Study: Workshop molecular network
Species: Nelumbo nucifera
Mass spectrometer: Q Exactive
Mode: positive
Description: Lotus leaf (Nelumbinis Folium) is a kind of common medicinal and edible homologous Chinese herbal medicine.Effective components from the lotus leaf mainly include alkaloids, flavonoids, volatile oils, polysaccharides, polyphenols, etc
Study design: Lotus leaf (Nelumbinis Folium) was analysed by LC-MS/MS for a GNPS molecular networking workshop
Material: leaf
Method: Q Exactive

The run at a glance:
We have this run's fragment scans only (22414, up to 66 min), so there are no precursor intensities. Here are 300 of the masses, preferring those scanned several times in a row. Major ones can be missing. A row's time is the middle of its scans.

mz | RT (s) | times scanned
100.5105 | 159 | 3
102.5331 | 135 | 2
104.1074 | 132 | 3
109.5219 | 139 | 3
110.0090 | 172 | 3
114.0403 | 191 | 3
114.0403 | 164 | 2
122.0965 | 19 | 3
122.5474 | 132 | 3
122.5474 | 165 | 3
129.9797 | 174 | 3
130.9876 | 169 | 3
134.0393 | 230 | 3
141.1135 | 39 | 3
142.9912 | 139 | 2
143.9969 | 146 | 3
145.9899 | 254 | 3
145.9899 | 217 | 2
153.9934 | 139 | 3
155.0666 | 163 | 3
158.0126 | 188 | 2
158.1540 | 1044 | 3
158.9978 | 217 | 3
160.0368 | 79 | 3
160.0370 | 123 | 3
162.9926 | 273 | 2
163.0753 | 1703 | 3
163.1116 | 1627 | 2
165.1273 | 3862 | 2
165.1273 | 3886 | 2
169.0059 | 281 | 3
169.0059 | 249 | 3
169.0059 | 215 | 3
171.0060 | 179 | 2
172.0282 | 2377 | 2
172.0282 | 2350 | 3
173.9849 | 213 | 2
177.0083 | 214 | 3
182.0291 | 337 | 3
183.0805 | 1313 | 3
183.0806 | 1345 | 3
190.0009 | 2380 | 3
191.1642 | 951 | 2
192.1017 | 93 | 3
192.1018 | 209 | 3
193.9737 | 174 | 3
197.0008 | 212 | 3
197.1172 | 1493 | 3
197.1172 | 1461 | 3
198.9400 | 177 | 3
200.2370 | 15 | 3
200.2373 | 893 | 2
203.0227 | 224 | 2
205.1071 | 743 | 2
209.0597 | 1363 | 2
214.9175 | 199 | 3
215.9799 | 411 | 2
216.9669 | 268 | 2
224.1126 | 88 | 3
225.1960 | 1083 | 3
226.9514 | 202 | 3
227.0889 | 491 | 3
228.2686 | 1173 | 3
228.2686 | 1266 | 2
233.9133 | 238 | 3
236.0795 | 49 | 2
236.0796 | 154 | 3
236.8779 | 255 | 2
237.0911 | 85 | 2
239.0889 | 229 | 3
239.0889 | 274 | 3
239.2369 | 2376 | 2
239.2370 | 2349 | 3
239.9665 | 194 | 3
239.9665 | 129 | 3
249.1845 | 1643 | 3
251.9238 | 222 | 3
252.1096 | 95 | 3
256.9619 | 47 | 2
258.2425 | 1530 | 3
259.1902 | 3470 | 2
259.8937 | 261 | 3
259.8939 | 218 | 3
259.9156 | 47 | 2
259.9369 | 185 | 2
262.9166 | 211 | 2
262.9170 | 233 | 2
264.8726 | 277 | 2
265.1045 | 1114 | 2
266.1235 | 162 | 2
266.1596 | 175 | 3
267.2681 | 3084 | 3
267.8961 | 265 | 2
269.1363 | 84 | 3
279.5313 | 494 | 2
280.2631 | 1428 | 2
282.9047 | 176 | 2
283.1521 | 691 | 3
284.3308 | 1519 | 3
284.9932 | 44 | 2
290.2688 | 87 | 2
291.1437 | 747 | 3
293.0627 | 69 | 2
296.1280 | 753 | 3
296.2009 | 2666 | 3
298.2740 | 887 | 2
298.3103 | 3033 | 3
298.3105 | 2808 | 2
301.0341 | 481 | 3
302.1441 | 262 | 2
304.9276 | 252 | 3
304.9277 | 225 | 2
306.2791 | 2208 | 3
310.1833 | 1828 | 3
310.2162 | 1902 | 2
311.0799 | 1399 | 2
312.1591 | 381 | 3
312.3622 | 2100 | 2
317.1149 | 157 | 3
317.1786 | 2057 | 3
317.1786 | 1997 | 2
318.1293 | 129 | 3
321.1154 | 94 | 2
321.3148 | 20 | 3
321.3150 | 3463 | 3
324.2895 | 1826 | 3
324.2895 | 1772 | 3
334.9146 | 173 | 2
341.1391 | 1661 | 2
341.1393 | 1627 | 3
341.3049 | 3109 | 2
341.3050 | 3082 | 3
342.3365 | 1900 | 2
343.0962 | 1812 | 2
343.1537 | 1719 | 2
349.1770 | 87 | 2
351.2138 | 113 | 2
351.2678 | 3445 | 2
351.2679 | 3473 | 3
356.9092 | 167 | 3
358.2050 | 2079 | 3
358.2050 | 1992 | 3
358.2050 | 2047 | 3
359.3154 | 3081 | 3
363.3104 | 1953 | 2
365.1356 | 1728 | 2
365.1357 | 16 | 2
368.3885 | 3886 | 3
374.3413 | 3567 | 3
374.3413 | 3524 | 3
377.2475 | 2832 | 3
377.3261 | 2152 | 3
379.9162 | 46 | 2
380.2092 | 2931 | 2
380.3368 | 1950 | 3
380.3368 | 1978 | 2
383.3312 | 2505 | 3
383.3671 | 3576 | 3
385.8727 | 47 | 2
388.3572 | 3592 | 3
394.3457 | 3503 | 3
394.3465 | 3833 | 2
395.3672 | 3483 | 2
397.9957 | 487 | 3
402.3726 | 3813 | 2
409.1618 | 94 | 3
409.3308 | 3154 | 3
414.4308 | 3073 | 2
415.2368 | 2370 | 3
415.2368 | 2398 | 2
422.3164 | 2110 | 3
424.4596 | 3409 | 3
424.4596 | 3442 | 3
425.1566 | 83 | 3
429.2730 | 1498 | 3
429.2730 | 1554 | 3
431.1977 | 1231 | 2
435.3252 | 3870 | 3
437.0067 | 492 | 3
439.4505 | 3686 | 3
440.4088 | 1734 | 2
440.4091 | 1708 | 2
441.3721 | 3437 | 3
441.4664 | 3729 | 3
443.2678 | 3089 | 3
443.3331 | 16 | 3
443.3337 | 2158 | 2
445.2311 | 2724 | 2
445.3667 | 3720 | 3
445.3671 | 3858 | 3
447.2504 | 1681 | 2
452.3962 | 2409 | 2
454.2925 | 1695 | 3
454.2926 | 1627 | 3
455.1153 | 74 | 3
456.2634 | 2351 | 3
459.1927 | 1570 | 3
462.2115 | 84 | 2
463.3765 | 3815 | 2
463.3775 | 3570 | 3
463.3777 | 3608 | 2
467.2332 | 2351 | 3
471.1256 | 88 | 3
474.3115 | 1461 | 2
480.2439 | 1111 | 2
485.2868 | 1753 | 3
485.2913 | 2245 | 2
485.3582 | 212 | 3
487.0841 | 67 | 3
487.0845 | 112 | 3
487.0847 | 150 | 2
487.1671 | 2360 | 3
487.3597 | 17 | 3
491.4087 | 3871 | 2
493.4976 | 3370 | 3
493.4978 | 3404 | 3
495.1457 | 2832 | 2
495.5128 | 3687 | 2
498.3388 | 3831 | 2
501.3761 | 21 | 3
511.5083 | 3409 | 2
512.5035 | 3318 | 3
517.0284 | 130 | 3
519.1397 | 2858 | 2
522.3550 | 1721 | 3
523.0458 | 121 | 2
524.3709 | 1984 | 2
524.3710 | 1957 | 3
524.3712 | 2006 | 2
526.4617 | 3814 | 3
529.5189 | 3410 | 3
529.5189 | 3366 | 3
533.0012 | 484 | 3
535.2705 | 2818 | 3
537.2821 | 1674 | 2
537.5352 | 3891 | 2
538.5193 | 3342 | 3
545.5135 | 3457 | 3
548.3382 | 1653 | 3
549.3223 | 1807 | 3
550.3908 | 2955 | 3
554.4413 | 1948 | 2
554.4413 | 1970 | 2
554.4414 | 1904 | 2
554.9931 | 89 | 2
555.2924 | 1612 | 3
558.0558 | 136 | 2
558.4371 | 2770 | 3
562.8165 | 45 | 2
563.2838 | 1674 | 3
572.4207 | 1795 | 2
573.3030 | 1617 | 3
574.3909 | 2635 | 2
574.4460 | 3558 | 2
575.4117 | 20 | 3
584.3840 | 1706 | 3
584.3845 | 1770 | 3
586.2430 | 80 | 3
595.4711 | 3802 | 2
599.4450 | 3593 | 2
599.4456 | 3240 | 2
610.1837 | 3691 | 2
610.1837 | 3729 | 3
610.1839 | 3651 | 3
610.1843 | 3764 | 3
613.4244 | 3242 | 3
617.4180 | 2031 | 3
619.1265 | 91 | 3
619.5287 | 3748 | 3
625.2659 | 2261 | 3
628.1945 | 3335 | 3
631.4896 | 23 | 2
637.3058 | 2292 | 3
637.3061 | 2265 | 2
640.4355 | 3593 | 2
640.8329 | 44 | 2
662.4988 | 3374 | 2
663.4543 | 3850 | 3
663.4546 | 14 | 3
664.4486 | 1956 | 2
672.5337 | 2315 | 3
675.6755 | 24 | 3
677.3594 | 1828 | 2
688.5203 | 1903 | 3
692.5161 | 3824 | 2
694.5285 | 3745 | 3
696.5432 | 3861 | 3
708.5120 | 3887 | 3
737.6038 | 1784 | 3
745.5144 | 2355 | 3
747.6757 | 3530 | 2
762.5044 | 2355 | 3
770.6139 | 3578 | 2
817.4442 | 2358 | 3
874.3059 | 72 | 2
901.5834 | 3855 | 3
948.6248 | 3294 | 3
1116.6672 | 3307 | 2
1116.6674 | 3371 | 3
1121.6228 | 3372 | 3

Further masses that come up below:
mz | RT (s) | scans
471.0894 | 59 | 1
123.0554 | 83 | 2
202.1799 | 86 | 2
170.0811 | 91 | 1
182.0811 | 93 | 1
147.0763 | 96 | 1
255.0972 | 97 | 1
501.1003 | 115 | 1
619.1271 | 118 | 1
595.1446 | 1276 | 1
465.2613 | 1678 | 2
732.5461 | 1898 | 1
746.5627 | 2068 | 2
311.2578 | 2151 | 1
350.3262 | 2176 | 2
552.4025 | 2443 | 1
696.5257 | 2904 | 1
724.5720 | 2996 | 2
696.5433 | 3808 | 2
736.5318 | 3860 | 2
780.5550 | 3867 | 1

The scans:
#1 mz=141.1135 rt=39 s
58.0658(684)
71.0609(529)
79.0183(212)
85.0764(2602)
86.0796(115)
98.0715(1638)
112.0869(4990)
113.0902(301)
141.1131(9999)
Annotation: [M+H]+ of Methenamine (C6H12N4); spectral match. N12CN3CN(C1)CN(C3)C2. Class: Organoheterocyclic compounds / Triazinanes.
Assigned peaks: m/z 141.1131 precursor; m/z 112.0869 C5H10N3+ (loss of CH3N); m/z 98.0715 C4H8N3+ (loss of C2H5N); m/z 85.0764 C4H9N2+ (loss of C2H4N2); m/z 71.0609 C3H7N2+ (loss of C3H6N2); m/z 58.0658 C3H8N+ (loss of C3H5N3)

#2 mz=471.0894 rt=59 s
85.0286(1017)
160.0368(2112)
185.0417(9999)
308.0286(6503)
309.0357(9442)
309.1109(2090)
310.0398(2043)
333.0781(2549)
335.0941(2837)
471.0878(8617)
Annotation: Likely Kaempferol-3-O-glucoside, O=c1c(OC2OC(CO)C(O)C(O)C2O)c(-c2ccc(O)cc2)oc2cc(O)cc(O)c12 or a close isomer (C21H20O11, [M+Na]+). Likely class: Flavonoids.
Assigned peaks: m/z 471.0878 precursor; m/z 309.1109 C17H18NaO4+; m/z 308.0286 C15H9NaO6+•; m/z 185.0417 C6H10NaO5+; m/z 85.0286 C4H5O2+

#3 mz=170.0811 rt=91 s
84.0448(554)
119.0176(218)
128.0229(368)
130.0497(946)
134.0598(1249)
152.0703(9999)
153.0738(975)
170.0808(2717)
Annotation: [M+H]+ of C8H11NO3, probably pyridoxine, Cc1ncc(CO)c(CO)c1O. Likely class: Pyridines and derivatives.
Assigned peaks: m/z 170.0808 precursor; m/z 152.0703 C8H10NO2+ (loss of H2O); m/z 134.0598 C8H8NO+ (loss of 2 H2O); m/z 130.0497 C5H8NO3+ (loss of C3H4); m/z 84.0448 C4H6NO+ (loss of C4H6O2)
Structure candidates for C8H11NO3 [M+H]+, most likely first: pyridoxine, Cc1ncc(CO)c(CO)c1O: 77%; none of these: 23%

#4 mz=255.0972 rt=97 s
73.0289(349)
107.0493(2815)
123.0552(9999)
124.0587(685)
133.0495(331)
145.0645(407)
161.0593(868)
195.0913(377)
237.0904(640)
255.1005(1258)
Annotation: Formula C11H15N2O5, ion [M]+. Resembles Nicotinamide riboside (c1ccc(C(N)=O)c[n+]1C1OC(CO)C(O)C1O) but not peak for peak; possibly an isomer. Class: Organooxygen compounds.
Assigned peaks: m/z 255.1005 precursor; m/z 133.0495 C5H9O4+; m/z 123.0552 C6H7N2O+; m/z 73.0289 C3H5O2+

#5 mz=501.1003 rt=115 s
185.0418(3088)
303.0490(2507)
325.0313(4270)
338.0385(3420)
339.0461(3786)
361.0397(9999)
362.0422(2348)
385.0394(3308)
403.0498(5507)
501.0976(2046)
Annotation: Tentatively Rhamnetin 3-galactoside, COc1cc(O)c2c(=O)c(OC3OC(CO)C(O)C(O)C3O)c(-c3ccc(O)c(O)c3)oc2c1 or a related isomer (C22H22O12, [M+Na]+). Likely class: Flavonoids.
Assigned peaks: m/z 501.0976 precursor; m/z 385.0394 C15H13O12+; m/z 361.0397 C13H13O12+; m/z 325.0313 C15H10NaO7+; m/z 185.0418 C6H10NaO5+

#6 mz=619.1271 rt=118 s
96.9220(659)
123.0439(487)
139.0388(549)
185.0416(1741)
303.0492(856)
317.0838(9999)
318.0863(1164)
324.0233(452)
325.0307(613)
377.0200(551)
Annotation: Tentatively Quercetin 3-sambubioside, O=c1c(OC2OC(CO)C(O)C(O)C2OC2OCC(O)C(O)C2O)c(-c2ccc(O)c(O)c2)oc2cc(O)cc(O)c12 or a related isomer (C26H28O16, [M+Na]+). Likely class: Flavonoids.
Assigned peaks: m/z 317.0838 C11H18NaO9+; m/z 185.0416 C6H10NaO5+; m/z 139.0388 C7H7O3+; m/z 123.0439 C7H7O2+
Structure candidates for C26H28O16 [M+Na]+, most likely first: Quercetin 3-sambubioside, O=c1c(OC2OC(CO)C(O)C(O)C2OC2OCC(O)C(O)C2O)c(-c2ccc(O)c(O)c2)oc2cc(O)cc(O)c12: 29%; Quercetin-3-O-vicianoside, O=c1c(OC2OC(COC3OCC(O)C(O)C3O)C(O)C(O)C2O)c(-c2ccc(O)c(O)c2)oc2cc(O)cc(O)c12: 5%; none of these: 66%

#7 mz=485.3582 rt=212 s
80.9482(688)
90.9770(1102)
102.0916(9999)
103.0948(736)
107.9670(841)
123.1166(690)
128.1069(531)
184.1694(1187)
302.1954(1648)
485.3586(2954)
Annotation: [M+H]+ of C26H48N2O6, probably CC1(C)CC(OC(=O)CCC(=O)OC2CC(C)(C)N(CCO)C(C)(C)C2)CC(C)(C)N1CCO. Likely class: Piperidines.
Assigned peaks: m/z 485.3586 precursor; m/z 184.1694 C11H22NO+ (*C1CC(C)(C)N(CCO)C(C)(C)C1); m/z 128.1069 C7H14NO+; m/z 123.1166 C9H15+; m/z 102.0916 C5H12NO+
Structure candidates for C26H48N2O6 [M+H]+, most likely first: CC1(C)CC(OC(=O)CCC(=O)OC2CC(C)(C)N(CCO)C(C)(C)C2)CC(C)(C)N1CCO: 70%; CCON1C(C)(C)CC(OC(=O)CCC(=O)OC2CC(C)(C)N(OCC)C(C)(C)C2)CC1(C)C: 4%; none of these: 26%

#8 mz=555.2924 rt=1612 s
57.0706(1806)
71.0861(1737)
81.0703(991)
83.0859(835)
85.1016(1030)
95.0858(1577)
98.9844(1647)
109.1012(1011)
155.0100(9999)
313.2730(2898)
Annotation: Probably LPI 16:0, C25H49O12P, as [M+H-H2O]+.
Assigned peaks: m/z 155.0100 C3H8O5P+; m/z 109.1012 C8H13+; m/z 98.9844 H4O4P+; m/z 95.0858 C7H11+; m/z 85.1016 C6H13+; m/z 83.0859 C6H11+; m/z 81.0703 C6H9+; m/z 71.0861 C5H11+; m/z 57.0706 C4H9+

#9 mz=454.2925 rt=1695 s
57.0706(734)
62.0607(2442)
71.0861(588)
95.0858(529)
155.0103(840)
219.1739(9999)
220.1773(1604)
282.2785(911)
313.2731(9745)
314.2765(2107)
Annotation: LPE 16:0, C21H44NO7P, [M+H]+; lysophosphatidylethanolamine by its class-specific fragments. Branching and the place of the chain on the backbone are not determined.
Assigned peaks: m/z 282.2785 C18H36NO+; m/z 219.1739 C15H23O+; m/z 155.0103 C3H8O5P+; m/z 95.0858 C7H11+; m/z 71.0861 C5H11+; m/z 62.0607 C2H8NO+; m/z 57.0706 C4H9+

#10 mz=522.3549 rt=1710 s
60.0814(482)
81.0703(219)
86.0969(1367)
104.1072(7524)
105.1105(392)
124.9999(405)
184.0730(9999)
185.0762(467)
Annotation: Lipid: LPC 18:1 (C26H52NO7P, [M+H]+).
Assigned peaks: m/z 184.0730 C5H15NO4P+; m/z 124.9999 C2H6O4P+; m/z 104.1072 C5H14NO+; m/z 86.0969 C5H12N+; m/z 60.0814 C3H10N+

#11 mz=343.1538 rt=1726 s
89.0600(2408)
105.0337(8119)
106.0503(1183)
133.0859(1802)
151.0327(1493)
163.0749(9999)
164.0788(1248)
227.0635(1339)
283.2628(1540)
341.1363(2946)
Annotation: Tentatively Di(propylene glycol) dibenzoate, CC(COCC(C)OC(=O)c1ccccc1)OC(=O)c1ccccc1 or a related isomer (C20H22O5, [M+H]+).
Assigned peaks: m/z 163.0749 C10H11O2+; m/z 105.0337 C7H5O+
Structure candidates for C20H22O5 [M+H]+, most likely first: Di(propylene glycol) dibenzoate, CC(COCC(C)OC(=O)c1ccccc1)OC(=O)c1ccccc1: 31%; 2-(2-benzoyloxypropoxy)propyl benzoate, CC(COC(=O)c1ccccc1)OCC(C)OC(=O)c1ccccc1: 21%; 3-(3-benzoyloxypropoxy)propyl benzoate, O=C(OCCCOCCCOC(=O)c1ccccc1)c1ccccc1: 11%; none of these: 37%

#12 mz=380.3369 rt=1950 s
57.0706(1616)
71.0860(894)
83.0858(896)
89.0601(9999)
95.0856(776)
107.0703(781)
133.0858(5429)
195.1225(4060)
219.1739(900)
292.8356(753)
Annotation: Likely 3,6,9,12-Tetraoxatetracosan-1-ol, CCCCCCCCCCCCOCCOCCOCCOCCO or a close isomer (C20H42O5, [M+NH4]+). Likely class: Organooxygen compounds.
Assigned peaks: m/z 195.1225 C8H19O5+; m/z 107.0703 C4H11O3+; m/z 95.0856 C7H11+; m/z 83.0858 C6H11+; m/z 71.0860 C5H11+; m/z 57.0706 C4H9+
Structure candidates for C20H42O5 [M+NH4]+, most likely first: 3,6,9,12-Tetraoxatetracosan-1-ol, CCCCCCCCCCCCOCCOCCOCCOCCO: 40%; none of these: 60%

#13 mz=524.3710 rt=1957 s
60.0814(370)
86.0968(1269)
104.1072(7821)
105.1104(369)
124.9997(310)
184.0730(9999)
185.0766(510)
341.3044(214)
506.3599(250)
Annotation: LPC 18:0, C26H54NO7P, [M+H]+; lysophosphatidylcholine by its class-specific fragments.
Assigned peaks: m/z 184.0730 C5H15NO4P+; m/z 104.1072 C5H14NO+; m/z 86.0968 C5H12N+

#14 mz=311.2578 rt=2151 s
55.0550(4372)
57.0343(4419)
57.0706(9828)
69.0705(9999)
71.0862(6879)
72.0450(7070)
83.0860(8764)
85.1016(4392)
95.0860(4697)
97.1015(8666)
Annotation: A weak lead: MG 16:1, C19H36O4, [M+H-H2O]+.
Assigned peaks: m/z 97.1015 C7H13+; m/z 95.0860 C7H11+; m/z 85.1016 C6H13+; m/z 83.0860 C6H11+; m/z 71.0862 C5H11+; m/z 69.0705 C5H9+; m/z 57.0706 C4H9+; m/z 57.0343 C3H5O+; m/z 55.0550 C4H7+

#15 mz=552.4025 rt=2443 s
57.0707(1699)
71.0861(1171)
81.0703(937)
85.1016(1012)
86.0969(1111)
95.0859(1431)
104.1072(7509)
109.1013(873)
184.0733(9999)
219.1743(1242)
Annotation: [M+H]+ of LPC 20:0, C28H58NO7P (rule-based lipid annotation).
Assigned peaks: m/z 219.1743 C15H23O+; m/z 184.0733 C5H15NO4P+; m/z 109.1013 C8H13+; m/z 104.1072 C5H14NO+; m/z 95.0859 C7H11+; m/z 86.0969 C5H12N+; m/z 85.1016 C6H13+; m/z 81.0703 C6H9+; m/z 71.0861 C5H11+; m/z 57.0707 C4H9+

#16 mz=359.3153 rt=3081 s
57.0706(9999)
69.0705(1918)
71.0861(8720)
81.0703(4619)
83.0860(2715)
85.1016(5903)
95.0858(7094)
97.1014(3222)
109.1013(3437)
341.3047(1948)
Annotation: Lipid MG 18:0 (C21H42O4, [M+H]+), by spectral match. Compound class: monoacylglycerol.
Assigned peaks: m/z 341.3047 C21H41O3+ (loss of H2O); m/z 109.1013 C8H13+; m/z 97.1014 C7H13+; m/z 95.0858 C7H11+; m/z 85.1016 C6H13+; m/z 83.0860 C6H11+; m/z 81.0703 C6H9+; m/z 71.0861 C5H11+; m/z 69.0705 C5H9+; m/z 57.0706 C4H9+

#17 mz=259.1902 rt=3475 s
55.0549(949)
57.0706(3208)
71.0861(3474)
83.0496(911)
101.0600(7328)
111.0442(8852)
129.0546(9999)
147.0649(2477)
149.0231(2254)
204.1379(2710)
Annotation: Likely Mono(2-ethylhexyl) adipate, CCCCC(CC)COC(=O)CCCCC(=O)O or a close isomer (C14H26O4, [M+H]+). Likely class: Fatty Acyls.
Assigned peaks: m/z 147.0649 C6H11O4+; m/z 129.0546 C6H9O3+; m/z 111.0442 C6H7O2+; m/z 101.0600 C5H9O2+; m/z 83.0496 C5H7O+; m/z 71.0861 C5H11+; m/z 57.0706 C4H9+; m/z 55.0549 C4H7+
Structure candidates for C14H26O4 [M+H]+, most likely first: Mono(2-ethylhexyl) adipate, CCCCC(CC)COC(=O)CCCCC(=O)O: 20%; Diisobutyl adipate, CC(C)COC(=O)CCCCC(=O)OCC(C)C: 4%; none of these: 76%

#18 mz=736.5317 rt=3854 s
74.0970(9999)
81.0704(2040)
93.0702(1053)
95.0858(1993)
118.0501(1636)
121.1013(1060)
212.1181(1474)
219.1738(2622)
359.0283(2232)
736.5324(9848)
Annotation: A weak lead: HexCer 34:2;O3, C40H75NO9, [M+Na]+. Another ion of the same compound would help confirm this.
Assigned peaks: m/z 736.5324 precursor; m/z 219.1738 C15H23O+; m/z 121.1013 C9H13+; m/z 118.0501 C4H8NO3+; m/z 95.0858 C7H11+; m/z 93.0702 C7H9+; m/z 81.0704 C6H9+; m/z 74.0970 C4H12N+

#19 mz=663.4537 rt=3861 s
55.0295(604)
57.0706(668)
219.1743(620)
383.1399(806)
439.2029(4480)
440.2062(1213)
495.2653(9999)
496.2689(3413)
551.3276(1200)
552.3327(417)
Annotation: [M+H]+ of C42H63O4P, probably Tris(2,4-di-tert-butylphenyl)phosphate, CC(C)(C)c1ccc(OP(=O)(Oc2ccc(C(C)(C)C)cc2C(C)(C)C)Oc2ccc(C(C)(C)C)cc2C(C)(C)C)c(C(C)(C)C)c1. Likely class: Organic phosphoric acids and derivatives.
Assigned peaks: m/z 551.3276 C34H48O4P+; m/z 495.2653 C30H40O4P+; m/z 439.2029 C26H32O4P+; m/z 219.1743 C15H23O+; m/z 57.0706 C4H9+ (*C(C)(C)C)
Structure candidates for C42H63O4P [M+H]+, most likely first: Tris(2,4-di-tert-butylphenyl)phosphate, CC(C)(C)c1ccc(OP(=O)(Oc2ccc(C(C)(C)C)cc2C(C)(C)C)Oc2ccc(C(C)(C)C)cc2C(C)(C)C)c(C(C)(C)C)c1: 81%; none of these: 19%

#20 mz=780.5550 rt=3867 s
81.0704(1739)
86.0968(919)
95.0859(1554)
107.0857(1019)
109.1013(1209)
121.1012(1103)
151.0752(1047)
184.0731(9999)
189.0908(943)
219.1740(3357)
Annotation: Fragments are those of a phosphatidylcholine. Mass fits PC 36:5, C44H78NO8P, as [M+H]+. Only the total of carbons and double bonds is known.
Assigned peaks: m/z 219.1740 C15H23O+; m/z 189.0908 C12H13O2+; m/z 184.0731 C5H15NO4P+; m/z 151.0752 C9H11O2+; m/z 121.1012 C9H13+; m/z 109.1013 C8H13+; m/z 107.0857 C8H11+; m/z 95.0859 C7H11+; m/z 86.0968 C5H12N+; m/z 81.0704 C6H9+

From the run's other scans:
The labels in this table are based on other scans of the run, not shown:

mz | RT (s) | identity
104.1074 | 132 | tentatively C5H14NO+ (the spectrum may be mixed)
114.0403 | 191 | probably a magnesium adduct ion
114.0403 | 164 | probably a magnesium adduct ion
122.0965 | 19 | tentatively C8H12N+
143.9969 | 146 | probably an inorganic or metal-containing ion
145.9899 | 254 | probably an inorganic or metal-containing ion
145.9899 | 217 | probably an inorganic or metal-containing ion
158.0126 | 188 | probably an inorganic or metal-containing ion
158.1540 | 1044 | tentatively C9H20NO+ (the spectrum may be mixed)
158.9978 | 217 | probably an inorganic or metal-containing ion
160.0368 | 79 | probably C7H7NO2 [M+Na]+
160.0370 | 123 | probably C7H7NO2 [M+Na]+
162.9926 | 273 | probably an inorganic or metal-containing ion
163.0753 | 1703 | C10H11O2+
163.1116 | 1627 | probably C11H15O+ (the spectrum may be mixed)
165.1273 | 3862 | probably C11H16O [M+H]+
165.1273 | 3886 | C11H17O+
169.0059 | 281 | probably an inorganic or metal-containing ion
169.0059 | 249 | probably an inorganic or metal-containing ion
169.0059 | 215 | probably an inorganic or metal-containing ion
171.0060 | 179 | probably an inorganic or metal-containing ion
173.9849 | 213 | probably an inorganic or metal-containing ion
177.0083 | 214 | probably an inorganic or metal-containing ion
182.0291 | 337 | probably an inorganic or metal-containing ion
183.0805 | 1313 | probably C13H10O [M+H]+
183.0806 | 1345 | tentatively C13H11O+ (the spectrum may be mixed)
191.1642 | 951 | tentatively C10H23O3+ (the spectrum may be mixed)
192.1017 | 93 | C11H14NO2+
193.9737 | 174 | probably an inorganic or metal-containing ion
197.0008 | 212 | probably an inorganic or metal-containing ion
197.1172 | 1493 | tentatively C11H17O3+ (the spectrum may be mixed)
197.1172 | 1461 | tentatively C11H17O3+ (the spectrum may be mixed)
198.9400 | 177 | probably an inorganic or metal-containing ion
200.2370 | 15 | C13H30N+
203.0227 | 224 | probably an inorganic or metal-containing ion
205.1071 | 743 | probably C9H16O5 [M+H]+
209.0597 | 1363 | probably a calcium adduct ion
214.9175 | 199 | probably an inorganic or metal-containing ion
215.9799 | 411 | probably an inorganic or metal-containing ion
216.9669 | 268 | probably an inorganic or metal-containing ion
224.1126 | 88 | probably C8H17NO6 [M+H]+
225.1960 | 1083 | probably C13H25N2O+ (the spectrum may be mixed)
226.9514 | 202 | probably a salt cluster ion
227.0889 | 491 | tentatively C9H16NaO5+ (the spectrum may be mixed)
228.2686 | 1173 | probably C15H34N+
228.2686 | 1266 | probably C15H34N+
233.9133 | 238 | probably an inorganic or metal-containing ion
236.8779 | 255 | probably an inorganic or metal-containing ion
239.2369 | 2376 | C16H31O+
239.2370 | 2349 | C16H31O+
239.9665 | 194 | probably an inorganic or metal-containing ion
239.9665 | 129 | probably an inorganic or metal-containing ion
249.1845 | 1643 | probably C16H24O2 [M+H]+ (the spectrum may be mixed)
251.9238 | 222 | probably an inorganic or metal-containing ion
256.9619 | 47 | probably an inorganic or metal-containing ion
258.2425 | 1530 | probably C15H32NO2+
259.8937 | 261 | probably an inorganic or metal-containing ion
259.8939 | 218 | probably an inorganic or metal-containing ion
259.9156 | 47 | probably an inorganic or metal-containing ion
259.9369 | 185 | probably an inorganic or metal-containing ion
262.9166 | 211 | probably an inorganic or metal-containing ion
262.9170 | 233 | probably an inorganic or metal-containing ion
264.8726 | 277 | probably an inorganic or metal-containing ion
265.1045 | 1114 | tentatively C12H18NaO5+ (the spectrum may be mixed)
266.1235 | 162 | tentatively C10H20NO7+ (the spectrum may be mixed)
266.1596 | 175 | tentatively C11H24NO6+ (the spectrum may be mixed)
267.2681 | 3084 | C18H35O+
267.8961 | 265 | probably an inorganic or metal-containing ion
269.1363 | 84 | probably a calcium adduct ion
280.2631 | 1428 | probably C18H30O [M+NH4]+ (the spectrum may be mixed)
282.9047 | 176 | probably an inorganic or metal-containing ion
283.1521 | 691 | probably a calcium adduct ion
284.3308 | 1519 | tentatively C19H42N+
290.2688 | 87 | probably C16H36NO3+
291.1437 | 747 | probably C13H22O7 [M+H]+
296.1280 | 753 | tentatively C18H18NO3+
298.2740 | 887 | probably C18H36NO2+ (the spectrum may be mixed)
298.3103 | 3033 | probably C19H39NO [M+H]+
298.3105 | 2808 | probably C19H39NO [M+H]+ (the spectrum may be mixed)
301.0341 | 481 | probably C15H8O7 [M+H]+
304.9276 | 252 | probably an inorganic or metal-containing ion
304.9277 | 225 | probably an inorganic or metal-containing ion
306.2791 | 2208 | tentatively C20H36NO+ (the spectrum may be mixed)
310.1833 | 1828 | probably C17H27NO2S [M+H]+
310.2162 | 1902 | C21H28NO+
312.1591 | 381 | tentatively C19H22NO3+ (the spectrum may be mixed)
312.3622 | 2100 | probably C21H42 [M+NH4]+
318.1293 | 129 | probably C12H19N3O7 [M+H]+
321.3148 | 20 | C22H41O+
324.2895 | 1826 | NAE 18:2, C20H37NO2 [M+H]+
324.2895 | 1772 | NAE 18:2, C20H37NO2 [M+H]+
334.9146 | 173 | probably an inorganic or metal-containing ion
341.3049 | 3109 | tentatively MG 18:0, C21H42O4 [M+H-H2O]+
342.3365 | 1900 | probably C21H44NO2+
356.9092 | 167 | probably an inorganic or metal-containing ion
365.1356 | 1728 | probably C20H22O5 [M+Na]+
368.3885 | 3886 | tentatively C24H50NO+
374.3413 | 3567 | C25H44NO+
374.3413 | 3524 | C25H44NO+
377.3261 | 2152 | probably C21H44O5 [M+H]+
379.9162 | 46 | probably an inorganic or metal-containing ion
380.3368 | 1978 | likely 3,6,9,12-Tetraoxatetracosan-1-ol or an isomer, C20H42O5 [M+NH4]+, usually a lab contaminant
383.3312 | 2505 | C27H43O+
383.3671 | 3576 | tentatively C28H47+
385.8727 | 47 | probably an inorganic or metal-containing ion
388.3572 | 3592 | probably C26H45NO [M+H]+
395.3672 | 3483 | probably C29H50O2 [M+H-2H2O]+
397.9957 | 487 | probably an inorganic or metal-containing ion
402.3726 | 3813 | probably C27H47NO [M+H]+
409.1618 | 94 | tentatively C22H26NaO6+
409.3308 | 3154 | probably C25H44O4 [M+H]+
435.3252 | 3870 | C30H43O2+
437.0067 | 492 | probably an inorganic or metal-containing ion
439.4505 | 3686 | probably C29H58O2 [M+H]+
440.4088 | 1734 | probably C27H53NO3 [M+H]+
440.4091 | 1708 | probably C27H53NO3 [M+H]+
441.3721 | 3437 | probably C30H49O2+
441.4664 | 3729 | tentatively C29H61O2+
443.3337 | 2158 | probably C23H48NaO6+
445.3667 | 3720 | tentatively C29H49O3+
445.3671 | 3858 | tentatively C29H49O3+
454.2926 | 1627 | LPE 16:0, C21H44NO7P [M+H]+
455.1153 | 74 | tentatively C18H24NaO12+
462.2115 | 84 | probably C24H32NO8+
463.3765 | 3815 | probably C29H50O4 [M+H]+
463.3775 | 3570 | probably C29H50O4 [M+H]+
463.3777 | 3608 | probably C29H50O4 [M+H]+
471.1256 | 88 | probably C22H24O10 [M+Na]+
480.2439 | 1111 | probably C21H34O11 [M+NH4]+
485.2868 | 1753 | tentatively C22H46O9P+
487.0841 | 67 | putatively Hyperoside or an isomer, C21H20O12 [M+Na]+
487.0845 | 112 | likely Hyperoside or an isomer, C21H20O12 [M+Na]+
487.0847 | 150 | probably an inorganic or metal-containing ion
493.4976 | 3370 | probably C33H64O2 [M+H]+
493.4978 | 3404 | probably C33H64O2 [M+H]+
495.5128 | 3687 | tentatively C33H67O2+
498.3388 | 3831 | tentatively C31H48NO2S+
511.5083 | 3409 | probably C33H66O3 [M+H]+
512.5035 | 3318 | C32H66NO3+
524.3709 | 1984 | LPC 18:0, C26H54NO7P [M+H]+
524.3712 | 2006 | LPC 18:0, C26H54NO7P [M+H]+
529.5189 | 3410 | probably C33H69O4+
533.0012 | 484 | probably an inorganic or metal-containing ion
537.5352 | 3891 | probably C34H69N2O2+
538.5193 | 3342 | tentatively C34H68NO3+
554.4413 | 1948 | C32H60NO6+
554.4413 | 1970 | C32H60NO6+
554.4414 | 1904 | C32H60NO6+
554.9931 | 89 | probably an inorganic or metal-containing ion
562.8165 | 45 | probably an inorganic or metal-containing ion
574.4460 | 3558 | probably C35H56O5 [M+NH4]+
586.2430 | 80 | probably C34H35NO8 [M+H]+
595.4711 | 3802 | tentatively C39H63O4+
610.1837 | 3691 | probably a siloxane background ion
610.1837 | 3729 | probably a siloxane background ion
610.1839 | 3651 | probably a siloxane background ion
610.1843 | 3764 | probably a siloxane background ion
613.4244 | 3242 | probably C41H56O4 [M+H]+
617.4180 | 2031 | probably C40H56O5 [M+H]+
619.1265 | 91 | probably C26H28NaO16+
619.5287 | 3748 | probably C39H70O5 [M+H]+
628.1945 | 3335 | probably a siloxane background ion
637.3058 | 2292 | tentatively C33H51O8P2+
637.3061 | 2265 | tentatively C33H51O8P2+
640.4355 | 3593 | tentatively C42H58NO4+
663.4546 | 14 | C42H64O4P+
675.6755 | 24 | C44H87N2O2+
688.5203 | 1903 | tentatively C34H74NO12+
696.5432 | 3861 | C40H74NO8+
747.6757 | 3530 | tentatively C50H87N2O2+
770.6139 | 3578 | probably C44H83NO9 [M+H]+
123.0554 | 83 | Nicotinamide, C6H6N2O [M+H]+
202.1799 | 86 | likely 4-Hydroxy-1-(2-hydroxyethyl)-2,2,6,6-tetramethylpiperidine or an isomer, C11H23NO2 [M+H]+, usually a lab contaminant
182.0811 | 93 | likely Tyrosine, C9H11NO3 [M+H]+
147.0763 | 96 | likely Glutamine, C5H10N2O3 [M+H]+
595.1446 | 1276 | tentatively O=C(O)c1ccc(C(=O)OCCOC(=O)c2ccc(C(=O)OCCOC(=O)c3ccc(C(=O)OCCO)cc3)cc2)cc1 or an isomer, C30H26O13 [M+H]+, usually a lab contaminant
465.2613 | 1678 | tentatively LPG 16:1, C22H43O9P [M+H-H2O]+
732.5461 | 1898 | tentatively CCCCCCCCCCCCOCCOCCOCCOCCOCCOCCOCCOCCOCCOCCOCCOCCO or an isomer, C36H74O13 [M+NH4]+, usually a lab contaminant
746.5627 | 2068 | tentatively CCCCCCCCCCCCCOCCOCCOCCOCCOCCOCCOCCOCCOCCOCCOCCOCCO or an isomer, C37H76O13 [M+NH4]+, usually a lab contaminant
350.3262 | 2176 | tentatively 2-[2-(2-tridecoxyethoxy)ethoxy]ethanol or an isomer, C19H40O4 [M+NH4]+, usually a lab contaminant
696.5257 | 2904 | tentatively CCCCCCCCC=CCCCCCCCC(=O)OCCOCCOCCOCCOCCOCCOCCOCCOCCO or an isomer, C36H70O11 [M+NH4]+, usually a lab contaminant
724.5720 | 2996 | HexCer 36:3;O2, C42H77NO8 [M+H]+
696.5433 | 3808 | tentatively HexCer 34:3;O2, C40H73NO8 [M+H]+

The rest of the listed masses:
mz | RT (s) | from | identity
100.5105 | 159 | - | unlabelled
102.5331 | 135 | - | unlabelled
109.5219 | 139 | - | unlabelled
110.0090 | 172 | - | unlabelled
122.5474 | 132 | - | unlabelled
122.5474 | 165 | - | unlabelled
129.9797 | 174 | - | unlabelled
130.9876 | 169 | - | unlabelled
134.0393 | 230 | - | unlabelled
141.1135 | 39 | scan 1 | putatively Methenamine, C6H12N4 [M+H]+, usually a lab contaminant
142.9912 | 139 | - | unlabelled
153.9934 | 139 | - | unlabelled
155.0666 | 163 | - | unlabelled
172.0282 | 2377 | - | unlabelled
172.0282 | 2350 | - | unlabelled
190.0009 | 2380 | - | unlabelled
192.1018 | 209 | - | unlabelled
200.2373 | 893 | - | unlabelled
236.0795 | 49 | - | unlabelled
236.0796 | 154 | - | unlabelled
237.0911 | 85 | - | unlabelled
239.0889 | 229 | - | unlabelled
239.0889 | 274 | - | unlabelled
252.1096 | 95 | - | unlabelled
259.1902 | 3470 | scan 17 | likely Mono(2-ethylhexyl) adipate or an isomer, C14H26O4 [M+H]+, usually a lab contaminant
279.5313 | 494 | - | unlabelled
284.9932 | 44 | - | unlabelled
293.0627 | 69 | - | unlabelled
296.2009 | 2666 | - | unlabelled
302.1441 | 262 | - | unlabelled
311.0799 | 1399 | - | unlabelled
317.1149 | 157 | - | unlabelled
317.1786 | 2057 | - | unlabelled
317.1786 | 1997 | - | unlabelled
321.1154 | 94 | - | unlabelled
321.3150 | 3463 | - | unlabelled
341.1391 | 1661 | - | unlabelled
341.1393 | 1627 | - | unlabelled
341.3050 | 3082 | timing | probably [M+H-H2O]+ of the molecule that gives 359.3154 (putatively MG 18:0)
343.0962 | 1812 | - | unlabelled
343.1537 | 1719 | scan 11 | tentatively Di(propylene glycol) dibenzoate or an isomer, C20H22O5 [M+H]+, usually a lab contaminant
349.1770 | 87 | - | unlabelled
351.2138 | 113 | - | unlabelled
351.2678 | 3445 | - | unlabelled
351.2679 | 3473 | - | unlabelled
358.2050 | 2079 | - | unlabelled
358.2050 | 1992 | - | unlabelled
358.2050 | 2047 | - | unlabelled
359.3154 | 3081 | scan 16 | putatively MG 18:0, C21H42O4 [M+H]+
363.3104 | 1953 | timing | probably [M+H]+ of the molecule that gives 380.3368 (likely 3,6,9,12-Tetraoxatetracosan-1-ol or an isomer), usually a lab contaminant
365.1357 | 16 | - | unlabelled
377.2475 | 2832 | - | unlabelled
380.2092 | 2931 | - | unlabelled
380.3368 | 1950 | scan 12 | likely 3,6,9,12-Tetraoxatetracosan-1-ol or an isomer, C20H42O5 [M+NH4]+, usually a lab contaminant
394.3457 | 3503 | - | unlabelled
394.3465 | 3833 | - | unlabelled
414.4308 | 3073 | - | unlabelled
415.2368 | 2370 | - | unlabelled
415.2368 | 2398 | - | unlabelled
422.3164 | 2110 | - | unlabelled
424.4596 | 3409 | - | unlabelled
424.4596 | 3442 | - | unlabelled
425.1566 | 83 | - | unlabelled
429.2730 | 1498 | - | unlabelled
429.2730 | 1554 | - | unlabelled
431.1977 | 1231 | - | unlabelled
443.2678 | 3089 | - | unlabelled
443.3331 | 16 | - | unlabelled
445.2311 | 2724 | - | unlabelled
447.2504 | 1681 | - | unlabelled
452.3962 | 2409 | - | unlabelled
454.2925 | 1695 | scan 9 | LPE 16:0, C21H44NO7P [M+H]+
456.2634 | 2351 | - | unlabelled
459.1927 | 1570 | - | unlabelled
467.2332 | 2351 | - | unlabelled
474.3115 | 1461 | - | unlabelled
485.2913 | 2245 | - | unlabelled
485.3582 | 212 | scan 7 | likely CC1(C)CC(OC(=O)CCC(=O)OC2CC(C)(C)N(CCO)C(C)(C)C2)CC(C)(C)N1CCO, C26H48N2O6 [M+H]+, usually a lab contaminant
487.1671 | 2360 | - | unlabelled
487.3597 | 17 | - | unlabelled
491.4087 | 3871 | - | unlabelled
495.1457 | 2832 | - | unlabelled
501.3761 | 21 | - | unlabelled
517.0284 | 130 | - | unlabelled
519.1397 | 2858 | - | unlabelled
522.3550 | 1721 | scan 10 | LPC 18:1, C26H52NO7P [M+H]+
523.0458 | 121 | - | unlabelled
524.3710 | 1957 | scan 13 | LPC 18:0, C26H54NO7P [M+H]+
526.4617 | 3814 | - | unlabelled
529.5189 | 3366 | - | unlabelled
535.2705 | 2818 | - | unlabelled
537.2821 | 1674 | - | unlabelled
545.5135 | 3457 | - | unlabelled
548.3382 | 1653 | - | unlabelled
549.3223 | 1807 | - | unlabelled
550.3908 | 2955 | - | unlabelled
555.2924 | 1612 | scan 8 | likely LPI 16:0, C25H49O12P [M+H-H2O]+
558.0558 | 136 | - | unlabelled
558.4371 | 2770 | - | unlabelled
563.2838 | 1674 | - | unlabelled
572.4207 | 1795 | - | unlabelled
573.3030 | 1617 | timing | probably [M+H]+ of the molecule that gives 555.2924 (likely LPI 16:0)
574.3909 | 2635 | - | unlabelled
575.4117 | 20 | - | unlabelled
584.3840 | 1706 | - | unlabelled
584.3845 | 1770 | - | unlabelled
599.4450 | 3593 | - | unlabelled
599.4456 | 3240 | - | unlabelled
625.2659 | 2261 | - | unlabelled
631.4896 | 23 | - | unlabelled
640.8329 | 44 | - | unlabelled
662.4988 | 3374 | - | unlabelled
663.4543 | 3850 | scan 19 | likely Tris(2,4-di-tert-butylphenyl)phosphate, C42H63O4P [M+H]+, usually a lab contaminant
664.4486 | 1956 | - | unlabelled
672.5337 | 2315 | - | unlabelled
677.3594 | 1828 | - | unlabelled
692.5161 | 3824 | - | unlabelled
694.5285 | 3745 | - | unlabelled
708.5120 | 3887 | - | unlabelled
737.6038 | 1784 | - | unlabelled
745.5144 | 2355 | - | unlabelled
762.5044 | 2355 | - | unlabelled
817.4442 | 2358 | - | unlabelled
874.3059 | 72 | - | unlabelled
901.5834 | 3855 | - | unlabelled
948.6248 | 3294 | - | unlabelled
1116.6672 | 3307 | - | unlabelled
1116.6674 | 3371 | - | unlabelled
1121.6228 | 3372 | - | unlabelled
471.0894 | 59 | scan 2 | likely Kaempferol-3-O-glucoside or an isomer, C21H20O11 [M+Na]+
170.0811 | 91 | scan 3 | likely pyridoxine, C8H11NO3 [M+H]+
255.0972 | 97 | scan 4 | tentatively Nicotinamide riboside or an isomer, C11H15N2O5 [M]+
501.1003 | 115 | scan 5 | tentatively Rhamnetin 3-galactoside or an isomer, C22H22O12 [M+Na]+
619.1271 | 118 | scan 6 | tentatively Quercetin 3-sambubioside or an isomer, C26H28O16 [M+Na]+
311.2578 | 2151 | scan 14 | tentatively MG 16:1, C19H36O4 [M+H-H2O]+
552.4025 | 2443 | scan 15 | LPC 20:0, C28H58NO7P [M+H]+
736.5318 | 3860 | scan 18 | tentatively HexCer 34:2;O3, C40H75NO9 [M+Na]+
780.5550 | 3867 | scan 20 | PC 36:5, C44H78NO8P [M+H]+

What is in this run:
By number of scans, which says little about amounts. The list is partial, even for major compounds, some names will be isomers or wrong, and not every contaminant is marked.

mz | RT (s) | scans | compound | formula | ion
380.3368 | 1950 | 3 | likely 3,6,9,12-Tetraoxatetracosan-1-ol or an isomer, usually a lab contaminant | C20H42O5 | [M+NH4]+
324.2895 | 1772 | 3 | NAE 18:2 | C20H37NO2 | [M+H]+
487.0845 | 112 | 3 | likely Hyperoside or an isomer | C21H20O12 | [M+Na]+
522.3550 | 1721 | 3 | LPC 18:1 | C26H52NO7P | [M+H]+
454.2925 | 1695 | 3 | LPE 16:0 | C21H44NO7P | [M+H]+
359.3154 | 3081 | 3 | putatively MG 18:0 | C21H42O4 | [M+H]+
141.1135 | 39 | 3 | putatively Methenamine, usually a lab contaminant | C6H12N4 | [M+H]+
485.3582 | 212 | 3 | likely CC1(C)CC(OC(=O)CCC(=O)OC2CC(C)(C)N(CCO)C(C)(C)C2)CC(C)(C)N1CCO, usually a lab contaminant | C26H48N2O6 | [M+H]+
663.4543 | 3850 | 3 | likely Tris(2,4-di-tert-butylphenyl)phosphate, usually a lab contaminant | C42H63O4P | [M+H]+
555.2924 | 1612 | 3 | likely LPI 16:0 | C25H49O12P | [M+H-H2O]+
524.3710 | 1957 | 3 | LPC 18:0 | C26H54NO7P | [M+H]+
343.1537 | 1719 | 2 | tentatively Di(propylene glycol) dibenzoate or an isomer, usually a lab contaminant | C20H22O5 | [M+H]+
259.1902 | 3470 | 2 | likely Mono(2-ethylhexyl) adipate or an isomer, usually a lab contaminant | C14H26O4 | [M+H]+
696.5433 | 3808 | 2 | tentatively HexCer 34:3;O2 | C40H73NO8 | [M+H]+
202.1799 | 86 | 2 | likely 4-Hydroxy-1-(2-hydroxyethyl)-2,2,6,6-tetramethylpiperidine or an isomer, usually a lab contaminant | C11H23NO2 | [M+H]+
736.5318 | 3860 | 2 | tentatively HexCer 34:2;O3 | C40H75NO9 | [M+Na]+
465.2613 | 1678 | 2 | tentatively LPG 16:1 | C22H43O9P | [M+H-H2O]+
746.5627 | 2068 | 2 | tentatively CCCCCCCCCCCCCOCCOCCOCCOCCOCCOCCOCCOCCOCCOCCOCCOCCO or an isomer, usually a lab contaminant | C37H76O13 | [M+NH4]+
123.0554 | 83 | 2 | Nicotinamide | C6H6N2O | [M+H]+
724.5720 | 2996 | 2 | HexCer 36:3;O2 | C42H77NO8 | [M+H]+
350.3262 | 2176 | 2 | tentatively 2-[2-(2-tridecoxyethoxy)ethoxy]ethanol or an isomer, usually a lab contaminant | C19H40O4 | [M+NH4]+
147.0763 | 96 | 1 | likely Glutamine | C5H10N2O3 | [M+H]+
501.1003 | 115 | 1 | tentatively Rhamnetin 3-galactoside or an isomer | C22H22O12 | [M+Na]+
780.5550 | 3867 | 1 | PC 36:5 | C44H78NO8P | [M+H]+
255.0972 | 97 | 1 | tentatively Nicotinamide riboside or an isomer | C11H15N2O5 | [M]+
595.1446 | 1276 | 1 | tentatively O=C(O)c1ccc(C(=O)OCCOC(=O)c2ccc(C(=O)OCCOC(=O)c3ccc(C(=O)OCCO)cc3)cc2)cc1 or an isomer, usually a lab contaminant | C30H26O13 | [M+H]+
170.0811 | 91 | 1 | likely pyridoxine | C8H11NO3 | [M+H]+
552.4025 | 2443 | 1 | LPC 20:0 | C28H58NO7P | [M+H]+
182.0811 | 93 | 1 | likely Tyrosine | C9H11NO3 | [M+H]+
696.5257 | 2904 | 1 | tentatively CCCCCCCCC=CCCCCCCCC(=O)OCCOCCOCCOCCOCCOCCOCCOCCOCCO or an isomer, usually a lab contaminant | C36H70O11 | [M+NH4]+
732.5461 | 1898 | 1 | tentatively CCCCCCCCCCCCOCCOCCOCCOCCOCCOCCOCCOCCOCCOCCOCCOCCO or an isomer, usually a lab contaminant | C36H74O13 | [M+NH4]+
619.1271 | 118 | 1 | tentatively Quercetin 3-sambubioside or an isomer | C26H28O16 | [M+Na]+
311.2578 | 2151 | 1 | tentatively MG 16:1 | C19H36O4 | [M+H-H2O]+
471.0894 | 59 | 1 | likely Kaempferol-3-O-glucoside or an isomer | C21H20O11 | [M+Na]+